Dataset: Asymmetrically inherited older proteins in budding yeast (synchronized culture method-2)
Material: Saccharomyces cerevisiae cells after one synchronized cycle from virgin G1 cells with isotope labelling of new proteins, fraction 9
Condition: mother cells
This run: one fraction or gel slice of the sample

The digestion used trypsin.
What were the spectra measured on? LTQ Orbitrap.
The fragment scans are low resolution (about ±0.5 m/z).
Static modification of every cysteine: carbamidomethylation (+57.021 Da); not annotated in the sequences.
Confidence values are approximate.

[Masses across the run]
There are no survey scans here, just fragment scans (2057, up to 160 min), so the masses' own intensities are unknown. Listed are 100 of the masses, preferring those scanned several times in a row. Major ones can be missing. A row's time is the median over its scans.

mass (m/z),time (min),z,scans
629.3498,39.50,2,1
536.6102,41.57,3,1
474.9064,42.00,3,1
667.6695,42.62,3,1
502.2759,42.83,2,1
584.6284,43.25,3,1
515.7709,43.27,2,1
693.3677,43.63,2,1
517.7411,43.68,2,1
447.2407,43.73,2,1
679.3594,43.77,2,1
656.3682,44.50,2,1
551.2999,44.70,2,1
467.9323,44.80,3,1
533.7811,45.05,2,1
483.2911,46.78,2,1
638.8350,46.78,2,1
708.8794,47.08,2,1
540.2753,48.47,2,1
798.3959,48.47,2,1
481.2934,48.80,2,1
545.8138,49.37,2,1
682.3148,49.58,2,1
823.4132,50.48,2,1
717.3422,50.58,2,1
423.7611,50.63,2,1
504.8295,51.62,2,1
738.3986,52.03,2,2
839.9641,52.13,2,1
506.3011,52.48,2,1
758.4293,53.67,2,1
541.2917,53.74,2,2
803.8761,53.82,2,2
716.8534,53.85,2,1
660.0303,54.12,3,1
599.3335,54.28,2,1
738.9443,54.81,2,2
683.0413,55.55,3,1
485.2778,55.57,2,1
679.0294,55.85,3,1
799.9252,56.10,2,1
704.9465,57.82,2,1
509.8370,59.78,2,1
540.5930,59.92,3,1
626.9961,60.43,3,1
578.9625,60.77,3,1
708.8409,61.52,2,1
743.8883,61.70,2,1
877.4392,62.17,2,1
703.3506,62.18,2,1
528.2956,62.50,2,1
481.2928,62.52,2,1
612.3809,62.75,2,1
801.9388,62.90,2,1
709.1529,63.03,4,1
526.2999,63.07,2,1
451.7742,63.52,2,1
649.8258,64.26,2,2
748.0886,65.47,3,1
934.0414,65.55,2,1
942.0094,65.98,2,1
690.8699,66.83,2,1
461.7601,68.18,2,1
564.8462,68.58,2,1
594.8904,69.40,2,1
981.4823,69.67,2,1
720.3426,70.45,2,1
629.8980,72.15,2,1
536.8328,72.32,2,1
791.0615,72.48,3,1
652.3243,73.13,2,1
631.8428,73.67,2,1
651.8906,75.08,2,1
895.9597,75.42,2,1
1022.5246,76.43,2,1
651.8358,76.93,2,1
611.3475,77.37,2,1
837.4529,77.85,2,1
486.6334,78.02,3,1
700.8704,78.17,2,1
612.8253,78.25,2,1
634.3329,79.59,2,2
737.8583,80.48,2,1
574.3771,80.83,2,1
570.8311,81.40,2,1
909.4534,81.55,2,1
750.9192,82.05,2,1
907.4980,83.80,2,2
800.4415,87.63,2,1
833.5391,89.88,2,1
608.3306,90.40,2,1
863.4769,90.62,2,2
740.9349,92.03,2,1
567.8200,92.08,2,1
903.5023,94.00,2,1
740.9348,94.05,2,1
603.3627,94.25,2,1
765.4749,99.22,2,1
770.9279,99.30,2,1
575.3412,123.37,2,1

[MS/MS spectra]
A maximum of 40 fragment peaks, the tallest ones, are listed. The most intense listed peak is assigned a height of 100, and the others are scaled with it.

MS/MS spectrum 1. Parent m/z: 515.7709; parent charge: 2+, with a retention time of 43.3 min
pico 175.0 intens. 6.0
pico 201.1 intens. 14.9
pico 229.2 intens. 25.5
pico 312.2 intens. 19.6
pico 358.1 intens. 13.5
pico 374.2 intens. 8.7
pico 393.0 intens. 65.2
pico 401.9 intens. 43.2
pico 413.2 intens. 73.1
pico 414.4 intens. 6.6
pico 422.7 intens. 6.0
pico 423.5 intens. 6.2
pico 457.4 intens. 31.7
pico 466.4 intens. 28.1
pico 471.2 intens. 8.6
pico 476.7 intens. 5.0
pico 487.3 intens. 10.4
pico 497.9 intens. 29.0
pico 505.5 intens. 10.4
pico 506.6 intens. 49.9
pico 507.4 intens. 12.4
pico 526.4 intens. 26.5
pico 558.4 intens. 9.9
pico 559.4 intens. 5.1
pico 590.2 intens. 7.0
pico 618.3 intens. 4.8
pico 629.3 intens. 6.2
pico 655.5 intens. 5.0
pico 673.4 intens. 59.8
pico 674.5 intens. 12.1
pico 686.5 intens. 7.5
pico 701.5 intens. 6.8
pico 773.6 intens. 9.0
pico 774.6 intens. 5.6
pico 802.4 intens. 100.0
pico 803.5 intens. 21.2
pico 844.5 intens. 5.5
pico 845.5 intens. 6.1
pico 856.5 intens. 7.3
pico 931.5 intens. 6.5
Candidate: VEEFITHR, probability 99%
Fragment matches:
175.0 y1+ +R
312.2 y2+ +H
413.2 y3+ +T
526.4 y4+ +I
673.4 y5+ +F
802.4 y6+ +E
401.9 y6++
931.5 y7+ +E
466.4 y7++
229.2 b2+ +VE
358.1 b3+ +E
618.3 b5+ +FI
856.5 b7+ +TH
655.5 y5-H2O+
393.0 y6-H2O++
457.4 y7-H2O++
487.3 b4-H2O+
701.5 b6-H2O+
201.1 a2+
506.6 parent-H2O++
414.4 y3+ 13C
674.5 y5+ 13C
803.5 y6+ 13C

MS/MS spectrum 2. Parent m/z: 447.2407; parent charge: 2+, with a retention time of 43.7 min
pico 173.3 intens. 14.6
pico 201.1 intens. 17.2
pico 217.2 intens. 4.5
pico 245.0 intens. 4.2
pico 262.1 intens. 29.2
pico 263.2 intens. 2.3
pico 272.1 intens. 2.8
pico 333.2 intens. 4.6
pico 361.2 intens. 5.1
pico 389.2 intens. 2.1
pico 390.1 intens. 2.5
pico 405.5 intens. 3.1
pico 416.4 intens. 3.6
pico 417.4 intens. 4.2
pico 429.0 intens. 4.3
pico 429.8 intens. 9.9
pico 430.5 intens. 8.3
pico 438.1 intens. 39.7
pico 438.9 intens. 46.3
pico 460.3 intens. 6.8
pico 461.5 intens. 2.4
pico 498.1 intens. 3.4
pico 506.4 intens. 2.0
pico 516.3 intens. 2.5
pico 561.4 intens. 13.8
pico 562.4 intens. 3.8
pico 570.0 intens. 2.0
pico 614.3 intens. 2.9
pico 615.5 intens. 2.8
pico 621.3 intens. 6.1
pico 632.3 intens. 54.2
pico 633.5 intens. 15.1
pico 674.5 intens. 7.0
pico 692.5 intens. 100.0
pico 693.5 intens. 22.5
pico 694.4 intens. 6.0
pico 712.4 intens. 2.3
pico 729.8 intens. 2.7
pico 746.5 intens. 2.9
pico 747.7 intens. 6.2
Candidate: FNATVVDK, probability 99%
Fragment matches:
361.2 y3+ +VDK
460.3 y4+ +V
561.4 y5+ +T
746.5 y7+ +NA
333.2 b3+ +FNA
516.3 b5-NH3+
262.1 b2+ or y2+
632.3 y6+ or b6+
438.1 parent-H2O++
461.5 y4+ 13C
562.4 y5+ 13C

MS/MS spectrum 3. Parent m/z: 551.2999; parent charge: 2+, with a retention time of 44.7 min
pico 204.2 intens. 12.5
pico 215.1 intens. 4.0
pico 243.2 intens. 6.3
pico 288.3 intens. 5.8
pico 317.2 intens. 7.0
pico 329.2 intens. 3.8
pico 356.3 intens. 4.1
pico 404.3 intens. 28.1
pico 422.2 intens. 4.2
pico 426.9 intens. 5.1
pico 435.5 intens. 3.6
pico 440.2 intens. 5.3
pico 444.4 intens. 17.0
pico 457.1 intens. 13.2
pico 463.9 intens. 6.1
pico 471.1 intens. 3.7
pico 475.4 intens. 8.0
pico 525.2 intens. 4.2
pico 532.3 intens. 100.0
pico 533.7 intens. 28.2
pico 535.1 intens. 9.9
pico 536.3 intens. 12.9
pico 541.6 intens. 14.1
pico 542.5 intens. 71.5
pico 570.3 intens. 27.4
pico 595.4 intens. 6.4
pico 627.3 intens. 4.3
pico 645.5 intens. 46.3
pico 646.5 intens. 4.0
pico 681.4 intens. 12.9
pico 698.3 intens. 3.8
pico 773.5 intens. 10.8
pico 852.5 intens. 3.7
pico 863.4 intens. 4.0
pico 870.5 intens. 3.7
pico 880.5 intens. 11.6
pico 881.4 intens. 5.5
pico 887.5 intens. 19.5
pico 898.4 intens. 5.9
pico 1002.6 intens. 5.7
Candidate: VDNQIGASIGK, probability 99%
Fragment matches:
204.2 y2+ +GK
317.2 y3+ +I
404.3 y4+ +S
475.4 y5+ +A
532.3 y6+ +G
645.5 y7+ +I
773.5 y8+ +Q
887.5 y9+ +N
444.4 y9++
1002.6 y10+ +D
215.1 b2+ +VD
329.2 b3+ +N
457.1 b4+ +Q
570.3 b5+ +I
627.3 b6+ +G
698.3 b7+ +A
898.4 b9+ +SI
440.2 b4-NH3+
681.4 b7-NH3+
880.5 b9-H2O+
542.5 parent-H2O++
646.5 y7+ 13C

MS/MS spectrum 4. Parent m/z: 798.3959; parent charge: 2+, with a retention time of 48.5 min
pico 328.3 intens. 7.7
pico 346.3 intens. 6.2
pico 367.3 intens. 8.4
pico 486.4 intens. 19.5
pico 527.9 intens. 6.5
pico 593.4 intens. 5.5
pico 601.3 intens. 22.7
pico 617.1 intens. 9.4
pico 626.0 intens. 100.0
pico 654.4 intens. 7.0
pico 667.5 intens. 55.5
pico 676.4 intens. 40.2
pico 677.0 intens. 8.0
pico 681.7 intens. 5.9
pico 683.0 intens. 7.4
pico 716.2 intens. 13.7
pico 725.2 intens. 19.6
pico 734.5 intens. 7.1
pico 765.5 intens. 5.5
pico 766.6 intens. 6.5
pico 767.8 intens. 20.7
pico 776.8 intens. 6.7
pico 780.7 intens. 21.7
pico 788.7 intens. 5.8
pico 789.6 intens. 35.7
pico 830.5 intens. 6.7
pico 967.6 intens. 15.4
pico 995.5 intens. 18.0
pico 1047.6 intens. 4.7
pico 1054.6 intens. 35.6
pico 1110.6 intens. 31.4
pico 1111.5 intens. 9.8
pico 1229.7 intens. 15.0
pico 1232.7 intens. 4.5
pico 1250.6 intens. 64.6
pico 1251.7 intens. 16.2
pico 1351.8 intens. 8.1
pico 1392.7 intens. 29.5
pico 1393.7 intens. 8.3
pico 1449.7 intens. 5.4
Candidate: FPTPVSHNDDLYGK[Label:13C(6)], probability 99%
Fragment matches:
486.4 y4+
601.3 y5+ +D
830.5 y7+ +ND
967.6 y8+ +H
1054.6 y9+ +S
527.9 y9++
1250.6 y11+ +PV
626.0 y11++
1351.8 y12+ +T
676.4 y12++
725.2 y13++ +P
346.3 b3+ +FPT
766.6 b7+
995.5 b9+ +ND
1110.6 b10+ +D
1232.7 y11-H2O+
617.1 y11-H2O++
667.5 y12-H2O++
328.3 b3-H2O+
716.2 y6+ or y13-H2O++
789.6 parent-H2O++
1111.5 b10+ 13C
1251.7 y11+ 13C

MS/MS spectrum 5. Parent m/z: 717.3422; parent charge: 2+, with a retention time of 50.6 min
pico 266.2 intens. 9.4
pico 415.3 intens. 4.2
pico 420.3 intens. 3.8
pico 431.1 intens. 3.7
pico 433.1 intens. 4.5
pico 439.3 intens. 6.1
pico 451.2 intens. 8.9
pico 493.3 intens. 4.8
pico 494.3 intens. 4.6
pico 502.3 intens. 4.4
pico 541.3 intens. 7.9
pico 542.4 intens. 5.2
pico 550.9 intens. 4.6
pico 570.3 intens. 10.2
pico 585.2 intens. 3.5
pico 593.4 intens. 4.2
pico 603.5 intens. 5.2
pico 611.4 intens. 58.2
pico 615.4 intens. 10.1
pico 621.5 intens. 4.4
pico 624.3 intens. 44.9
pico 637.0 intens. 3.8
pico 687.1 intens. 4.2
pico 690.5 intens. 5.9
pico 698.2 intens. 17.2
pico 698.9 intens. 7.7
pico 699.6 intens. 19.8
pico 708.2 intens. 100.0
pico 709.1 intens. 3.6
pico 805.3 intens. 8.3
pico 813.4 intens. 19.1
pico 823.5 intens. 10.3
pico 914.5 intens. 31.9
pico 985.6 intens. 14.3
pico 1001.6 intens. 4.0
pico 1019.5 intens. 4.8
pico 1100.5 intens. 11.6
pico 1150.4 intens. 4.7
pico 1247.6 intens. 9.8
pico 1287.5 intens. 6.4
Candidate: SVFDATSDPVMHK, probability 99%
Fragment matches:
415.3 y3+ +MHK
611.4 y5+ +PV
813.4 y7+ +SD
914.5 y8+ +T
985.6 y9+ +A
493.3 y9++
1100.5 y10+ +D
550.9 y10++
1247.6 y11+ +F
624.3 y11++
621.5 b6+
823.5 b8+ +SD
1019.5 b10+ +PV
1150.4 b11+ +M
1287.5 b12+ +H
266.2 y2-H2O+
615.4 y11-H2O++
431.1 b4-H2O+
502.3 b5-H2O+
603.5 b6-H2O+
690.5 b7-H2O+
805.3 b8-H2O+
1001.6 b10-H2O+

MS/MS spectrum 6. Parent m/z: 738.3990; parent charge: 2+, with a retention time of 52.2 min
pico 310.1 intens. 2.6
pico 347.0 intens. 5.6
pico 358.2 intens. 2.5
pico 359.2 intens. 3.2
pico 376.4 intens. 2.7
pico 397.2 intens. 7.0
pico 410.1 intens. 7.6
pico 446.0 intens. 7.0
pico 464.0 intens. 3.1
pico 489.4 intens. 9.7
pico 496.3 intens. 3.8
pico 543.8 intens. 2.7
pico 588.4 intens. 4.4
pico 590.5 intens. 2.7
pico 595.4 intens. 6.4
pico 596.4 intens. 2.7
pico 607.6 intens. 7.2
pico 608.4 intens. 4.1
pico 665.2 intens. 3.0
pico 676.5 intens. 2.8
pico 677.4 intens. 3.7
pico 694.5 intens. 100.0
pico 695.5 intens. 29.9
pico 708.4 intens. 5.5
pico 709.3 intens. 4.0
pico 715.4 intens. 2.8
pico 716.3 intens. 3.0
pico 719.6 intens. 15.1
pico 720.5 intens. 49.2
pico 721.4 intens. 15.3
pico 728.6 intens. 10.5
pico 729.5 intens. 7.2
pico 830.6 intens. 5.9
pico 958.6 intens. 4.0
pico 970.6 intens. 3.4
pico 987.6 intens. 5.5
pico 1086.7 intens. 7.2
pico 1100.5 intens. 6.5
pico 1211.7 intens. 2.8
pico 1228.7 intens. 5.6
Candidate: FLEQQNQVLQTK, probability 99%
Fragment matches:
376.4 y3+ +QTK
489.4 y4+ +L
588.4 y5+ +V
830.6 y7+ +NQ
958.6 y8+ +Q
1086.7 y9+ +Q
543.8 y9++
608.4 y10++ +E
987.6 b8+
1228.7 b10+ +LQ
358.2 y3-H2O+
359.2 y3-NH3+
970.6 b8-NH3+
1211.7 b10-NH3+

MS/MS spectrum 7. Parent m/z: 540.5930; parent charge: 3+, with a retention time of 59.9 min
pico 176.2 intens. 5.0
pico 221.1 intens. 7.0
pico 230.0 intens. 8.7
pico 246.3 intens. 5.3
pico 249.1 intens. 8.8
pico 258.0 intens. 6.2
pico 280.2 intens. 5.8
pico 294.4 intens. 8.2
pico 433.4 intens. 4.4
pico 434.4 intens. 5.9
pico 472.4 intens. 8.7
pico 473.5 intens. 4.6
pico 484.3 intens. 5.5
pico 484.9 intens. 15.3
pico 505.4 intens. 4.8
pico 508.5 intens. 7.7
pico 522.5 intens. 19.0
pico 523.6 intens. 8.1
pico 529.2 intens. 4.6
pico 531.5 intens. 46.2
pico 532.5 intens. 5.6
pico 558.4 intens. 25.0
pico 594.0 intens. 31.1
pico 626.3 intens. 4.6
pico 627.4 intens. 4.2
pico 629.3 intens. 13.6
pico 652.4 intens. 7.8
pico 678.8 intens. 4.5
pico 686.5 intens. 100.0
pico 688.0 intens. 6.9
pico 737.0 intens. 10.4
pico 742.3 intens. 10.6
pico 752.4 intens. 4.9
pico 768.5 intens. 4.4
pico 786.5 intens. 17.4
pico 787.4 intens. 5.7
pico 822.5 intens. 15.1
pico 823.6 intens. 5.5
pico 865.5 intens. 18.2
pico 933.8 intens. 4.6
Candidate: FTNAAFPFHDPEAR, probability 99%
Fragment matches:
246.3 y2+ +AR
472.4 y4+ +PE
294.4 y5++ +D
484.9 y8++ +PFH
558.4 y9++ +F
594.0 y10++ +A
629.3 y11++ +A
686.5 y12++ +N
737.0 y13++ +T
249.1 b2+ +FT
434.4 b4+ +NA
505.4 b5+ +A
652.4 b6+ +F
688.0 b12++
508.5 b9-H2O++
678.8 b12-H2O++
221.1 a2+

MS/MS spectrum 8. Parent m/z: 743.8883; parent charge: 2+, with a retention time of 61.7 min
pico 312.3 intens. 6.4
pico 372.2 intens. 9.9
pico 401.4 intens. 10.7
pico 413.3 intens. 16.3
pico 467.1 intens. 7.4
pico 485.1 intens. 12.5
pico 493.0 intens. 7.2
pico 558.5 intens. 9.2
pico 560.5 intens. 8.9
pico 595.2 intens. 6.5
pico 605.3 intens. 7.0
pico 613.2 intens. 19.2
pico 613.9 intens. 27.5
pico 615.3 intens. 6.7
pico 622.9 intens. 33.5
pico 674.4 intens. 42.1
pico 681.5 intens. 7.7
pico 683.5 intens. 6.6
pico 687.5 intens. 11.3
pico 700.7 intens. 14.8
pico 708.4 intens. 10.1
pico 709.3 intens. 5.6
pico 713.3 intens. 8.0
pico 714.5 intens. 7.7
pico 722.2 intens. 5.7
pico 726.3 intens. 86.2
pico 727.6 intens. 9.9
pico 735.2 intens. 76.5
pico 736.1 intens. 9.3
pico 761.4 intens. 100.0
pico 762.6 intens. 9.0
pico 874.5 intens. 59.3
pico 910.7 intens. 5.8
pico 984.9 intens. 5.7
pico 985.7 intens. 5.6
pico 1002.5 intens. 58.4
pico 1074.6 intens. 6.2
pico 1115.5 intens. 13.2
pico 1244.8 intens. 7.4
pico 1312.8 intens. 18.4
Candidate: LEELQISNFTHR, probability 99%
Fragment matches:
312.3 y2+ +HR
413.3 y3+ +T
560.5 y4+ +F
674.4 y5+ +N
761.4 y6+ +S
874.5 y7+ +I
1002.5 y8+ +Q
1115.5 y9+ +L
558.5 y9++
1244.8 y10+ +E
622.9 y10++
687.5 y11++ +E
372.2 b3+ +LEE
485.1 b4+ +L
613.2 b5+ +Q
726.3 b6+ +I
1074.6 b9+ +SNF
1312.8 b11+ +TH
493.0 y8-H2O++
613.9 y10-H2O++
467.1 b4-H2O+
595.2 b5-H2O+
708.4 b6-H2O+
735.2 parent-H2O++
762.6 y6+ 13C

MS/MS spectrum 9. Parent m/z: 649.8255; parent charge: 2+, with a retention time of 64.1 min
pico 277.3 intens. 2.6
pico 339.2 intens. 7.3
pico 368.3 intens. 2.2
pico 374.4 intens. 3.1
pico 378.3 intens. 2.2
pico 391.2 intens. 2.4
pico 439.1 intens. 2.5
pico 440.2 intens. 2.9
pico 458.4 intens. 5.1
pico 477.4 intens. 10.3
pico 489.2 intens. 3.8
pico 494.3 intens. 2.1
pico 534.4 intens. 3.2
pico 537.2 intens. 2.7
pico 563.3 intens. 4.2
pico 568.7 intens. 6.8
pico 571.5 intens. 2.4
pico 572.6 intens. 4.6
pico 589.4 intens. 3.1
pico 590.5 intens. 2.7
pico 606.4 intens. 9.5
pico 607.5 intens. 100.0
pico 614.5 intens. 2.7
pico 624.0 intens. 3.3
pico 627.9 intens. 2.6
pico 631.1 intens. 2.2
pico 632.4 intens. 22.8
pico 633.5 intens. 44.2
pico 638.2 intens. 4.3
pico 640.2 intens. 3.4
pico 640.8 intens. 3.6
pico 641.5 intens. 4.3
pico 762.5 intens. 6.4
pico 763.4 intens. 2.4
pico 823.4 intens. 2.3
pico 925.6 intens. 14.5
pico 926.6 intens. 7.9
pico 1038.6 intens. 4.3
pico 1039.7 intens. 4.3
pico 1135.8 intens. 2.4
Candidate: YPIYTGDGWVK, probability 90%
Fragment matches:
489.2 y4+
762.5 y7+ +TGD
925.6 y8+ +Y
1038.6 y9+ +I
1135.8 y10+ +P
374.4 b3+ +YPI
537.2 b4+ +Y
763.4 y7+ 13C
926.6 y8+ 13C

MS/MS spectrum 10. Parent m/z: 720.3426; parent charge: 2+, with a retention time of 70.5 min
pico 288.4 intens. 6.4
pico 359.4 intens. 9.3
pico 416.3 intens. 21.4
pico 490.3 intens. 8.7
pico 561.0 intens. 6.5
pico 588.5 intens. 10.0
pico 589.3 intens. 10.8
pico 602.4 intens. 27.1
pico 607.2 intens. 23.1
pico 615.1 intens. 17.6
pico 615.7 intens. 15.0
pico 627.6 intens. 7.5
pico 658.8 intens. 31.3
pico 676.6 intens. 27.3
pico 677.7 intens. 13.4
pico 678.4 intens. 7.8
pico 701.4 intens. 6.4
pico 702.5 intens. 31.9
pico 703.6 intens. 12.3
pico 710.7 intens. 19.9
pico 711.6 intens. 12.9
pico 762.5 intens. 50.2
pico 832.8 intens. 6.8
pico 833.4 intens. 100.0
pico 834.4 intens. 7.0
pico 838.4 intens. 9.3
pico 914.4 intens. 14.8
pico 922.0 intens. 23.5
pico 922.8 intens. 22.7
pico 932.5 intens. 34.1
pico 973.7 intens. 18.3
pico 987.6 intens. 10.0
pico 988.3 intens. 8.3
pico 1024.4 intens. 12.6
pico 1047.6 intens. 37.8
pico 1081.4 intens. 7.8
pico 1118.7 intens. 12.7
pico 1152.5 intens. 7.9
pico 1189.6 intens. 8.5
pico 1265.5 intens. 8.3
Candidate: YSAADVACWGALR, probability 99%
Fragment matches:
288.4 y2+ +LR
359.4 y3+ +A
416.3 y4+ +G
602.4 y5+ +W
762.5 y6+ +C
833.4 y7+ +A
932.5 y8+ +V
1047.6 y9+ +D
1118.7 y10+ +A
1189.6 y11+ +A
607.2 b6+
838.4 b8+ +AC
1024.4 b9+ +W
1081.4 b10+ +G
1152.5 b11+ +A
1265.5 b12+ +L
490.3 b5-H2O+
589.3 b6-H2O+
834.4 y7+ 13C

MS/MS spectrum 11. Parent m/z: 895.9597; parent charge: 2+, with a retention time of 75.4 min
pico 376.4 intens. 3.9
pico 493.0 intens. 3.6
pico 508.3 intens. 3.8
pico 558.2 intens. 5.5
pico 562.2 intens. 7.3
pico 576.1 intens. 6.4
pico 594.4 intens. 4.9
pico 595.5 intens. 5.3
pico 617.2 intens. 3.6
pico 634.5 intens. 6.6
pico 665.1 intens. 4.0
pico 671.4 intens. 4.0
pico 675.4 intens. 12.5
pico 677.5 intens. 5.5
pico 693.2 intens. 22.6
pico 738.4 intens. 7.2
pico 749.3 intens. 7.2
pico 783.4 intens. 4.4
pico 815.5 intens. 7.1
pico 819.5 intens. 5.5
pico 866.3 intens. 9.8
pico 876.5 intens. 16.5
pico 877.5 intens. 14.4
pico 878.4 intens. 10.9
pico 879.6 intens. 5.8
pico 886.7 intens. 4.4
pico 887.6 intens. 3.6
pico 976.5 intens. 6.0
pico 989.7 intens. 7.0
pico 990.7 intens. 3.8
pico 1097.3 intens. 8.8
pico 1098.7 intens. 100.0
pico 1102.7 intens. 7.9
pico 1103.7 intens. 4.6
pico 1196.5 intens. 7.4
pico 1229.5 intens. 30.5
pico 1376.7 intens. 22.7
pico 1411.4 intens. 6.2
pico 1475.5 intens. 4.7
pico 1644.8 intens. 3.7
Candidate: TDVVFMPVSGYSGANLK[Label:13C(6)], probability 99%
Fragment matches:
508.3 y5+
595.5 y6+ +S
815.5 y8+ +GY
1098.7 y11+ +PVS
1229.5 y12+ +M
1376.7 y13+ +F
738.4 y14++ +V
562.2 b5+
693.2 b6+ +M
976.5 b9+ +PVS
1196.5 b11+ +GY
1411.4 b14+ +SGA
675.4 b6-H2O+

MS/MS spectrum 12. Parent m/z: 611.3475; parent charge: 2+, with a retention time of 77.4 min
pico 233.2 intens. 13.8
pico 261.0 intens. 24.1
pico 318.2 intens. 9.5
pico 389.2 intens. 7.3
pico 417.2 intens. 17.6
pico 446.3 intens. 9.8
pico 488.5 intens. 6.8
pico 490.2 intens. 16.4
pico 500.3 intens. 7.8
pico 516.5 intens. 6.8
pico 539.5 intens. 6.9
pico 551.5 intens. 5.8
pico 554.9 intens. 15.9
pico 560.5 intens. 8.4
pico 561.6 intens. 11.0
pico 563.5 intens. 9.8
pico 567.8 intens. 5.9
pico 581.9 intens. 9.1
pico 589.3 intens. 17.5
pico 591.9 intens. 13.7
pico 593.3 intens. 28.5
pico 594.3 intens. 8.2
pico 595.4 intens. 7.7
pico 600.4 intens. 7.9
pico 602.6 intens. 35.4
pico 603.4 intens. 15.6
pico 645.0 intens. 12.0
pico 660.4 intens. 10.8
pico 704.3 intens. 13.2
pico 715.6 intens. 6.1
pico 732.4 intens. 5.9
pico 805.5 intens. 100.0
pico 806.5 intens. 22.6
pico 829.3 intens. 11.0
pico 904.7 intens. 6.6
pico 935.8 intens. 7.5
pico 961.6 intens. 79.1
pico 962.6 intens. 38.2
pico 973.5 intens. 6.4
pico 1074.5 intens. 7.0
Candidate: LFGVTTLDSIR, probability 99%
Fragment matches:
490.2 y4+
704.3 y6+ +TL
805.5 y7+ +T
904.7 y8+ +V
961.6 y9+ +G
554.9 y10++ +F
261.0 b2+ +LF
318.2 b3+ +G
417.2 b4+ +V
732.4 b7+ +TTL
500.3 b5-H2O+
829.3 b8-H2O+
233.2 a2+
389.2 a4+
602.6 parent-H2O++
806.5 y7+ 13C
962.6 y9+ 13C

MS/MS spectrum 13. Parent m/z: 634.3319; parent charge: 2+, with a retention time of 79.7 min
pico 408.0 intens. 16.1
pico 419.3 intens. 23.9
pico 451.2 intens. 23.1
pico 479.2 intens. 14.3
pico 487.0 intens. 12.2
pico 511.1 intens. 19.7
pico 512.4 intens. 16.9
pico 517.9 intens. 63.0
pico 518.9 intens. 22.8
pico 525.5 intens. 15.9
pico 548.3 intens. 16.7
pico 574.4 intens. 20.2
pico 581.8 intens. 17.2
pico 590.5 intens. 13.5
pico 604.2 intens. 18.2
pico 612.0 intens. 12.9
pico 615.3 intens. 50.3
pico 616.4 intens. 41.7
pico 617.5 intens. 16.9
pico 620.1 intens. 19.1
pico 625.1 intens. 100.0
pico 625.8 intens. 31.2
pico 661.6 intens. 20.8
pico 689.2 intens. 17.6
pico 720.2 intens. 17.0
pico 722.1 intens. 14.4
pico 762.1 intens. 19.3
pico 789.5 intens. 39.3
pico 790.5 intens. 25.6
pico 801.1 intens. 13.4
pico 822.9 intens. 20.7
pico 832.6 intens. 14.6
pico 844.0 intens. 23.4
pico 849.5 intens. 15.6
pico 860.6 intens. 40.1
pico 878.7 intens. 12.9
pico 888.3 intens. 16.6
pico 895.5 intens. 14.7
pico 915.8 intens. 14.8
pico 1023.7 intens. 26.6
Candidate: MLYAGALEMIR, probability 99%
Fragment matches:
419.3 y3+ +MIR
548.3 y4+ +E
661.6 y5+ +L
789.5 y7+ +GA
860.6 y8+ +A
1023.7 y9+ +Y
512.4 y9++
479.2 b4+
849.5 b8+
451.2 a4+
625.1 parent-H2O++
790.5 y7+ 13C

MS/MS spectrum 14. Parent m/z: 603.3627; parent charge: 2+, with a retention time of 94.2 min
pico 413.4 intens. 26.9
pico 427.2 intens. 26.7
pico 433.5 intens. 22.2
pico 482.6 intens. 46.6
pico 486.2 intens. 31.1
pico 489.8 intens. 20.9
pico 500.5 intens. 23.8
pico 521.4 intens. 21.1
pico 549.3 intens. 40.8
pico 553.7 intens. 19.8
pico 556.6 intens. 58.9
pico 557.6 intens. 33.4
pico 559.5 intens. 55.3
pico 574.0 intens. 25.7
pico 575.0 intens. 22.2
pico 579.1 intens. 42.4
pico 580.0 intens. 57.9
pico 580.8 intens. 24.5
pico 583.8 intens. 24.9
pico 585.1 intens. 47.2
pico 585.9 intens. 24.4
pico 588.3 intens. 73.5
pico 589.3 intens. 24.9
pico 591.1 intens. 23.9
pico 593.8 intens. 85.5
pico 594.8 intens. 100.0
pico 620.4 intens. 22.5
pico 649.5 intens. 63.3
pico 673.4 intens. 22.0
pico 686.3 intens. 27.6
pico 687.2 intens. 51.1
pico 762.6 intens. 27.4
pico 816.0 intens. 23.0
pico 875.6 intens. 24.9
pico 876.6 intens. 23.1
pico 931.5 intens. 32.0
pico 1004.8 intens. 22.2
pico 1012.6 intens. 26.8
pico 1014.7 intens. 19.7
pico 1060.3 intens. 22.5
Candidate: SNEILYLILK, probability 99%
Fragment matches:
649.5 y5+
762.6 y6+ +L
875.6 y7+ +I
1004.8 y8+ +E
427.2 b4-NH3+
594.8 parent-H2O++

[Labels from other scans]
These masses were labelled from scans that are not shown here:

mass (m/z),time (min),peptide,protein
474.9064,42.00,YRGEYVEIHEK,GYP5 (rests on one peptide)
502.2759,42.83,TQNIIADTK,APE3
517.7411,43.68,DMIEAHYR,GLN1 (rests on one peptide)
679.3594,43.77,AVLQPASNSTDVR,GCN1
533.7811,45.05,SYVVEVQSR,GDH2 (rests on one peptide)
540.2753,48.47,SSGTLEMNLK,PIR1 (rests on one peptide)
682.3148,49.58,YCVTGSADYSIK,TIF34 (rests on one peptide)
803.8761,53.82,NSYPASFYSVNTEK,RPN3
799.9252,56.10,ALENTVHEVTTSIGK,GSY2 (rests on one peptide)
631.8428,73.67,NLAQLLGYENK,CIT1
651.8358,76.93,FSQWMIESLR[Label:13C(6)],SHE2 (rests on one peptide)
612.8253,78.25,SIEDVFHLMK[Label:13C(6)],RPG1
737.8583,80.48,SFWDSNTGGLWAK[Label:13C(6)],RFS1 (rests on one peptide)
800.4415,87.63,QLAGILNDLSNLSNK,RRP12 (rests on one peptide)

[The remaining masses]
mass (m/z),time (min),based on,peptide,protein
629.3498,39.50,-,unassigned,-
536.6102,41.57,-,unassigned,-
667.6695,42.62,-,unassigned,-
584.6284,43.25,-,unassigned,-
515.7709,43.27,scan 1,VEEFITHR,SFA1
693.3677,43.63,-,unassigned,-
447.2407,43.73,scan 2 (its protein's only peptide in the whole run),FNATVVDK,YNL247W (rests on one peptide)
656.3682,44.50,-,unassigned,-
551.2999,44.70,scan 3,VDNQIGASIGK,VMA5
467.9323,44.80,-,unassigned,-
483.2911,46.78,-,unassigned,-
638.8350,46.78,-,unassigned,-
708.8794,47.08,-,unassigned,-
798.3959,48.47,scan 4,FPTPVSHNDDLYGK[Label:13C(6)],RPL1A
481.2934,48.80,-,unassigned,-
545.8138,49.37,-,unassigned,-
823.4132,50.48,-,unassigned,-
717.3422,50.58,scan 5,SVFDATSDPVMHK,RPN1
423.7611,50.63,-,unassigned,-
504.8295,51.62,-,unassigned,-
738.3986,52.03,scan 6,FLEQQNQVLQTK,"KRT1 of Homo sapiens (or a close relative), a contaminant"
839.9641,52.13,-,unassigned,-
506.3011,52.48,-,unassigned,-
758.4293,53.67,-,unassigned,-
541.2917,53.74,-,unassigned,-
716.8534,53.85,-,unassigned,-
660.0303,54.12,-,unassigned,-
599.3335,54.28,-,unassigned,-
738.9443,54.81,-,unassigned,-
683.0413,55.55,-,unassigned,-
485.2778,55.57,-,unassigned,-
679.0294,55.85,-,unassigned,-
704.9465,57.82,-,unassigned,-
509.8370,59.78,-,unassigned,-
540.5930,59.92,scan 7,FTNAAFPFHDPEAR,ECM29
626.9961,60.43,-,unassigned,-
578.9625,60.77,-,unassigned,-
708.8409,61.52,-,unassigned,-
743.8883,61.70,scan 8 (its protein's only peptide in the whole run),LEELQISNFTHR,ARD1 (rests on one peptide)
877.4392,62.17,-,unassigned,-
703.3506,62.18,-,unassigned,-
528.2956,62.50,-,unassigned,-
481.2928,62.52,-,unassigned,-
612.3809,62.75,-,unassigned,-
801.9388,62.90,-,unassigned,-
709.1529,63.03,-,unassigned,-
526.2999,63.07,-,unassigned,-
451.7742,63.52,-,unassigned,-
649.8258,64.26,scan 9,YPIYTGDGWVK,NUP53
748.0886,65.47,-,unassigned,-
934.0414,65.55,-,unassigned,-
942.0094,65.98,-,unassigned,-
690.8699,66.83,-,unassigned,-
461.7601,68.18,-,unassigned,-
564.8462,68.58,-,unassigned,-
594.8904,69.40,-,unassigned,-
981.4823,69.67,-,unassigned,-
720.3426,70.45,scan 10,YSAADVACWGALR,GUS1
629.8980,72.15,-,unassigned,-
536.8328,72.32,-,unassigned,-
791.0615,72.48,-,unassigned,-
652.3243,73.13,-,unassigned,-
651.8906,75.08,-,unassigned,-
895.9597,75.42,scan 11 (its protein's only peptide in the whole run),TDVVFMPVSGYSGANLK[Label:13C(6)],SUP35 (rests on one peptide)
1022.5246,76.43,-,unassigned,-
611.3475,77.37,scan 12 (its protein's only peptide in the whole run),LFGVTTLDSIR,MDH1 (rests on one peptide)
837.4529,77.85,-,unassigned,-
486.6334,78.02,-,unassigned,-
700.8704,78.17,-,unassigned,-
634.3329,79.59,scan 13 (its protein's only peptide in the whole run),MLYAGALEMIR,AIM7 (rests on one peptide)
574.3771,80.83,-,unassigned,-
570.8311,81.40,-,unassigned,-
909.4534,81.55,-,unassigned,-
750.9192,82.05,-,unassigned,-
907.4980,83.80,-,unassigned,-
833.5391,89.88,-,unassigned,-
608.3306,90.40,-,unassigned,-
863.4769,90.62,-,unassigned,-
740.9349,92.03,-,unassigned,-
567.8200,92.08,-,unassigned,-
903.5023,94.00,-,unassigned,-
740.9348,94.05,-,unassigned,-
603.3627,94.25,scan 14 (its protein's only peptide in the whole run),SNEILYLILK,SXM1 (rests on one peptide)
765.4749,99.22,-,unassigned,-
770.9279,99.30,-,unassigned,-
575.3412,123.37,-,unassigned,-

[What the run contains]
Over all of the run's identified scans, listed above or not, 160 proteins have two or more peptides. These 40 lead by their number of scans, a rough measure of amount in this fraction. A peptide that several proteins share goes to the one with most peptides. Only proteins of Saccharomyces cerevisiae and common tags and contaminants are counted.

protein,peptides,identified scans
"Pyruvate kinase 1 (CDC19, P00549)",7,32
"Glyceraldehyde-3-phosphate dehydrogenase 3 (TDH3, P00359)",3,29
"Homocitrate dehydratase, mitochondrial (ACO2, P39533)",2,25
"Ribosome-associated molecular chaperone SSB2 (SSB2, P40150)",6,17
"Keratin, type II cytoskeletal 1 (KRT1, P04264, Homo sapiens), a common contaminant",3,14
"Phosphoglycerate kinase (PGK1, P00560)",3,12
"Enolase 1 (ENO1, P00924) (or a close relative)",2,11
"Fructose-bisphosphate aldolase (FBA1, P14540)",4,10
"Large ribosomal subunit protein uL29A (RPL35A, P0CX84)",3,10
"Pyruvate decarboxylase isozyme 1 (PDC1, P06169)",5,9
"Multifunctional protein URA2 (URA2, P07259)",8,8
"ATP-dependent molecular chaperone HSP82 (HSP82, P02829) (or a close relative)",6,8
"Acetyl-CoA carboxylase (ACC1, Q00955)",6,7
"Fatty acid synthase subunit alpha (FAS2, P19097)",5,7
"Heat shock protein SSA1 (SSA1, P10591)",5,7
"ATP synthase subunit beta, mitochondrial (ATP2, P00830)",5,7
"Fatty acid synthase subunit beta (FAS1, P07149)",5,7
"ATP synthase subunit alpha, mitochondrial (ATP1, P07251)",4,7
"Elongation factor 1-alpha (TEF1, P02994)",3,7
"Alcohol dehydrogenase 1 (ADH1, P00330)",3,7
"Large ribosomal subunit protein eL20A (RPL20A, P0CX23)",2,7
"Elongation factor 2 (EFT1, P32324)",6,6
"Non-selective voltage-gated ion channel 1 (POR1, P04840)",5,6
"S-adenosylmethionine synthase 1 (SAM1, P10659)",5,6
"Glucose-6-phosphate isomerase (PGI1, P12709)",4,6
"Flavohemoprotein (YHB1, P39676)",3,6
"Coatomer subunit alpha (COP1, P53622)",5,5
"Plasma membrane ATPase 1 (PMA1, P05030)",5,5
"Importin subunit beta-4 (KAP123, P40069)",5,5
"Adenosylhomocysteinase (SAH1, P39954)",5,5
"Import motor subunit, mitochondrial (SSC1, P0CS90)",5,5
"Cystathionine beta-synthase (CYS4, P32582)",4,5
"DNA-directed RNA polymerase I subunit RPA190 (RPA190, P10964)",4,5
"Lysine--tRNA ligase, cytoplasmic (KRS1, P15180)",4,5
"5-methyltetrahydropteroyltriglutamate--homocysteine methyltransferase (MET6, P05694)",4,5
"Peroxiredoxin AHP1 (AHP1, P38013)",2,5
"Large ribosomal subunit protein eL15B (RPL15B, P54780) (or a close relative)",2,5
"ATP synthase subunit 5, mitochondrial (ATP5, P09457)",4,4
"Small ribosomal subunit protein eS1B (RPS1B, P23248)",4,4
"Heat shock protein 104 (HSP104, P31539)",4,4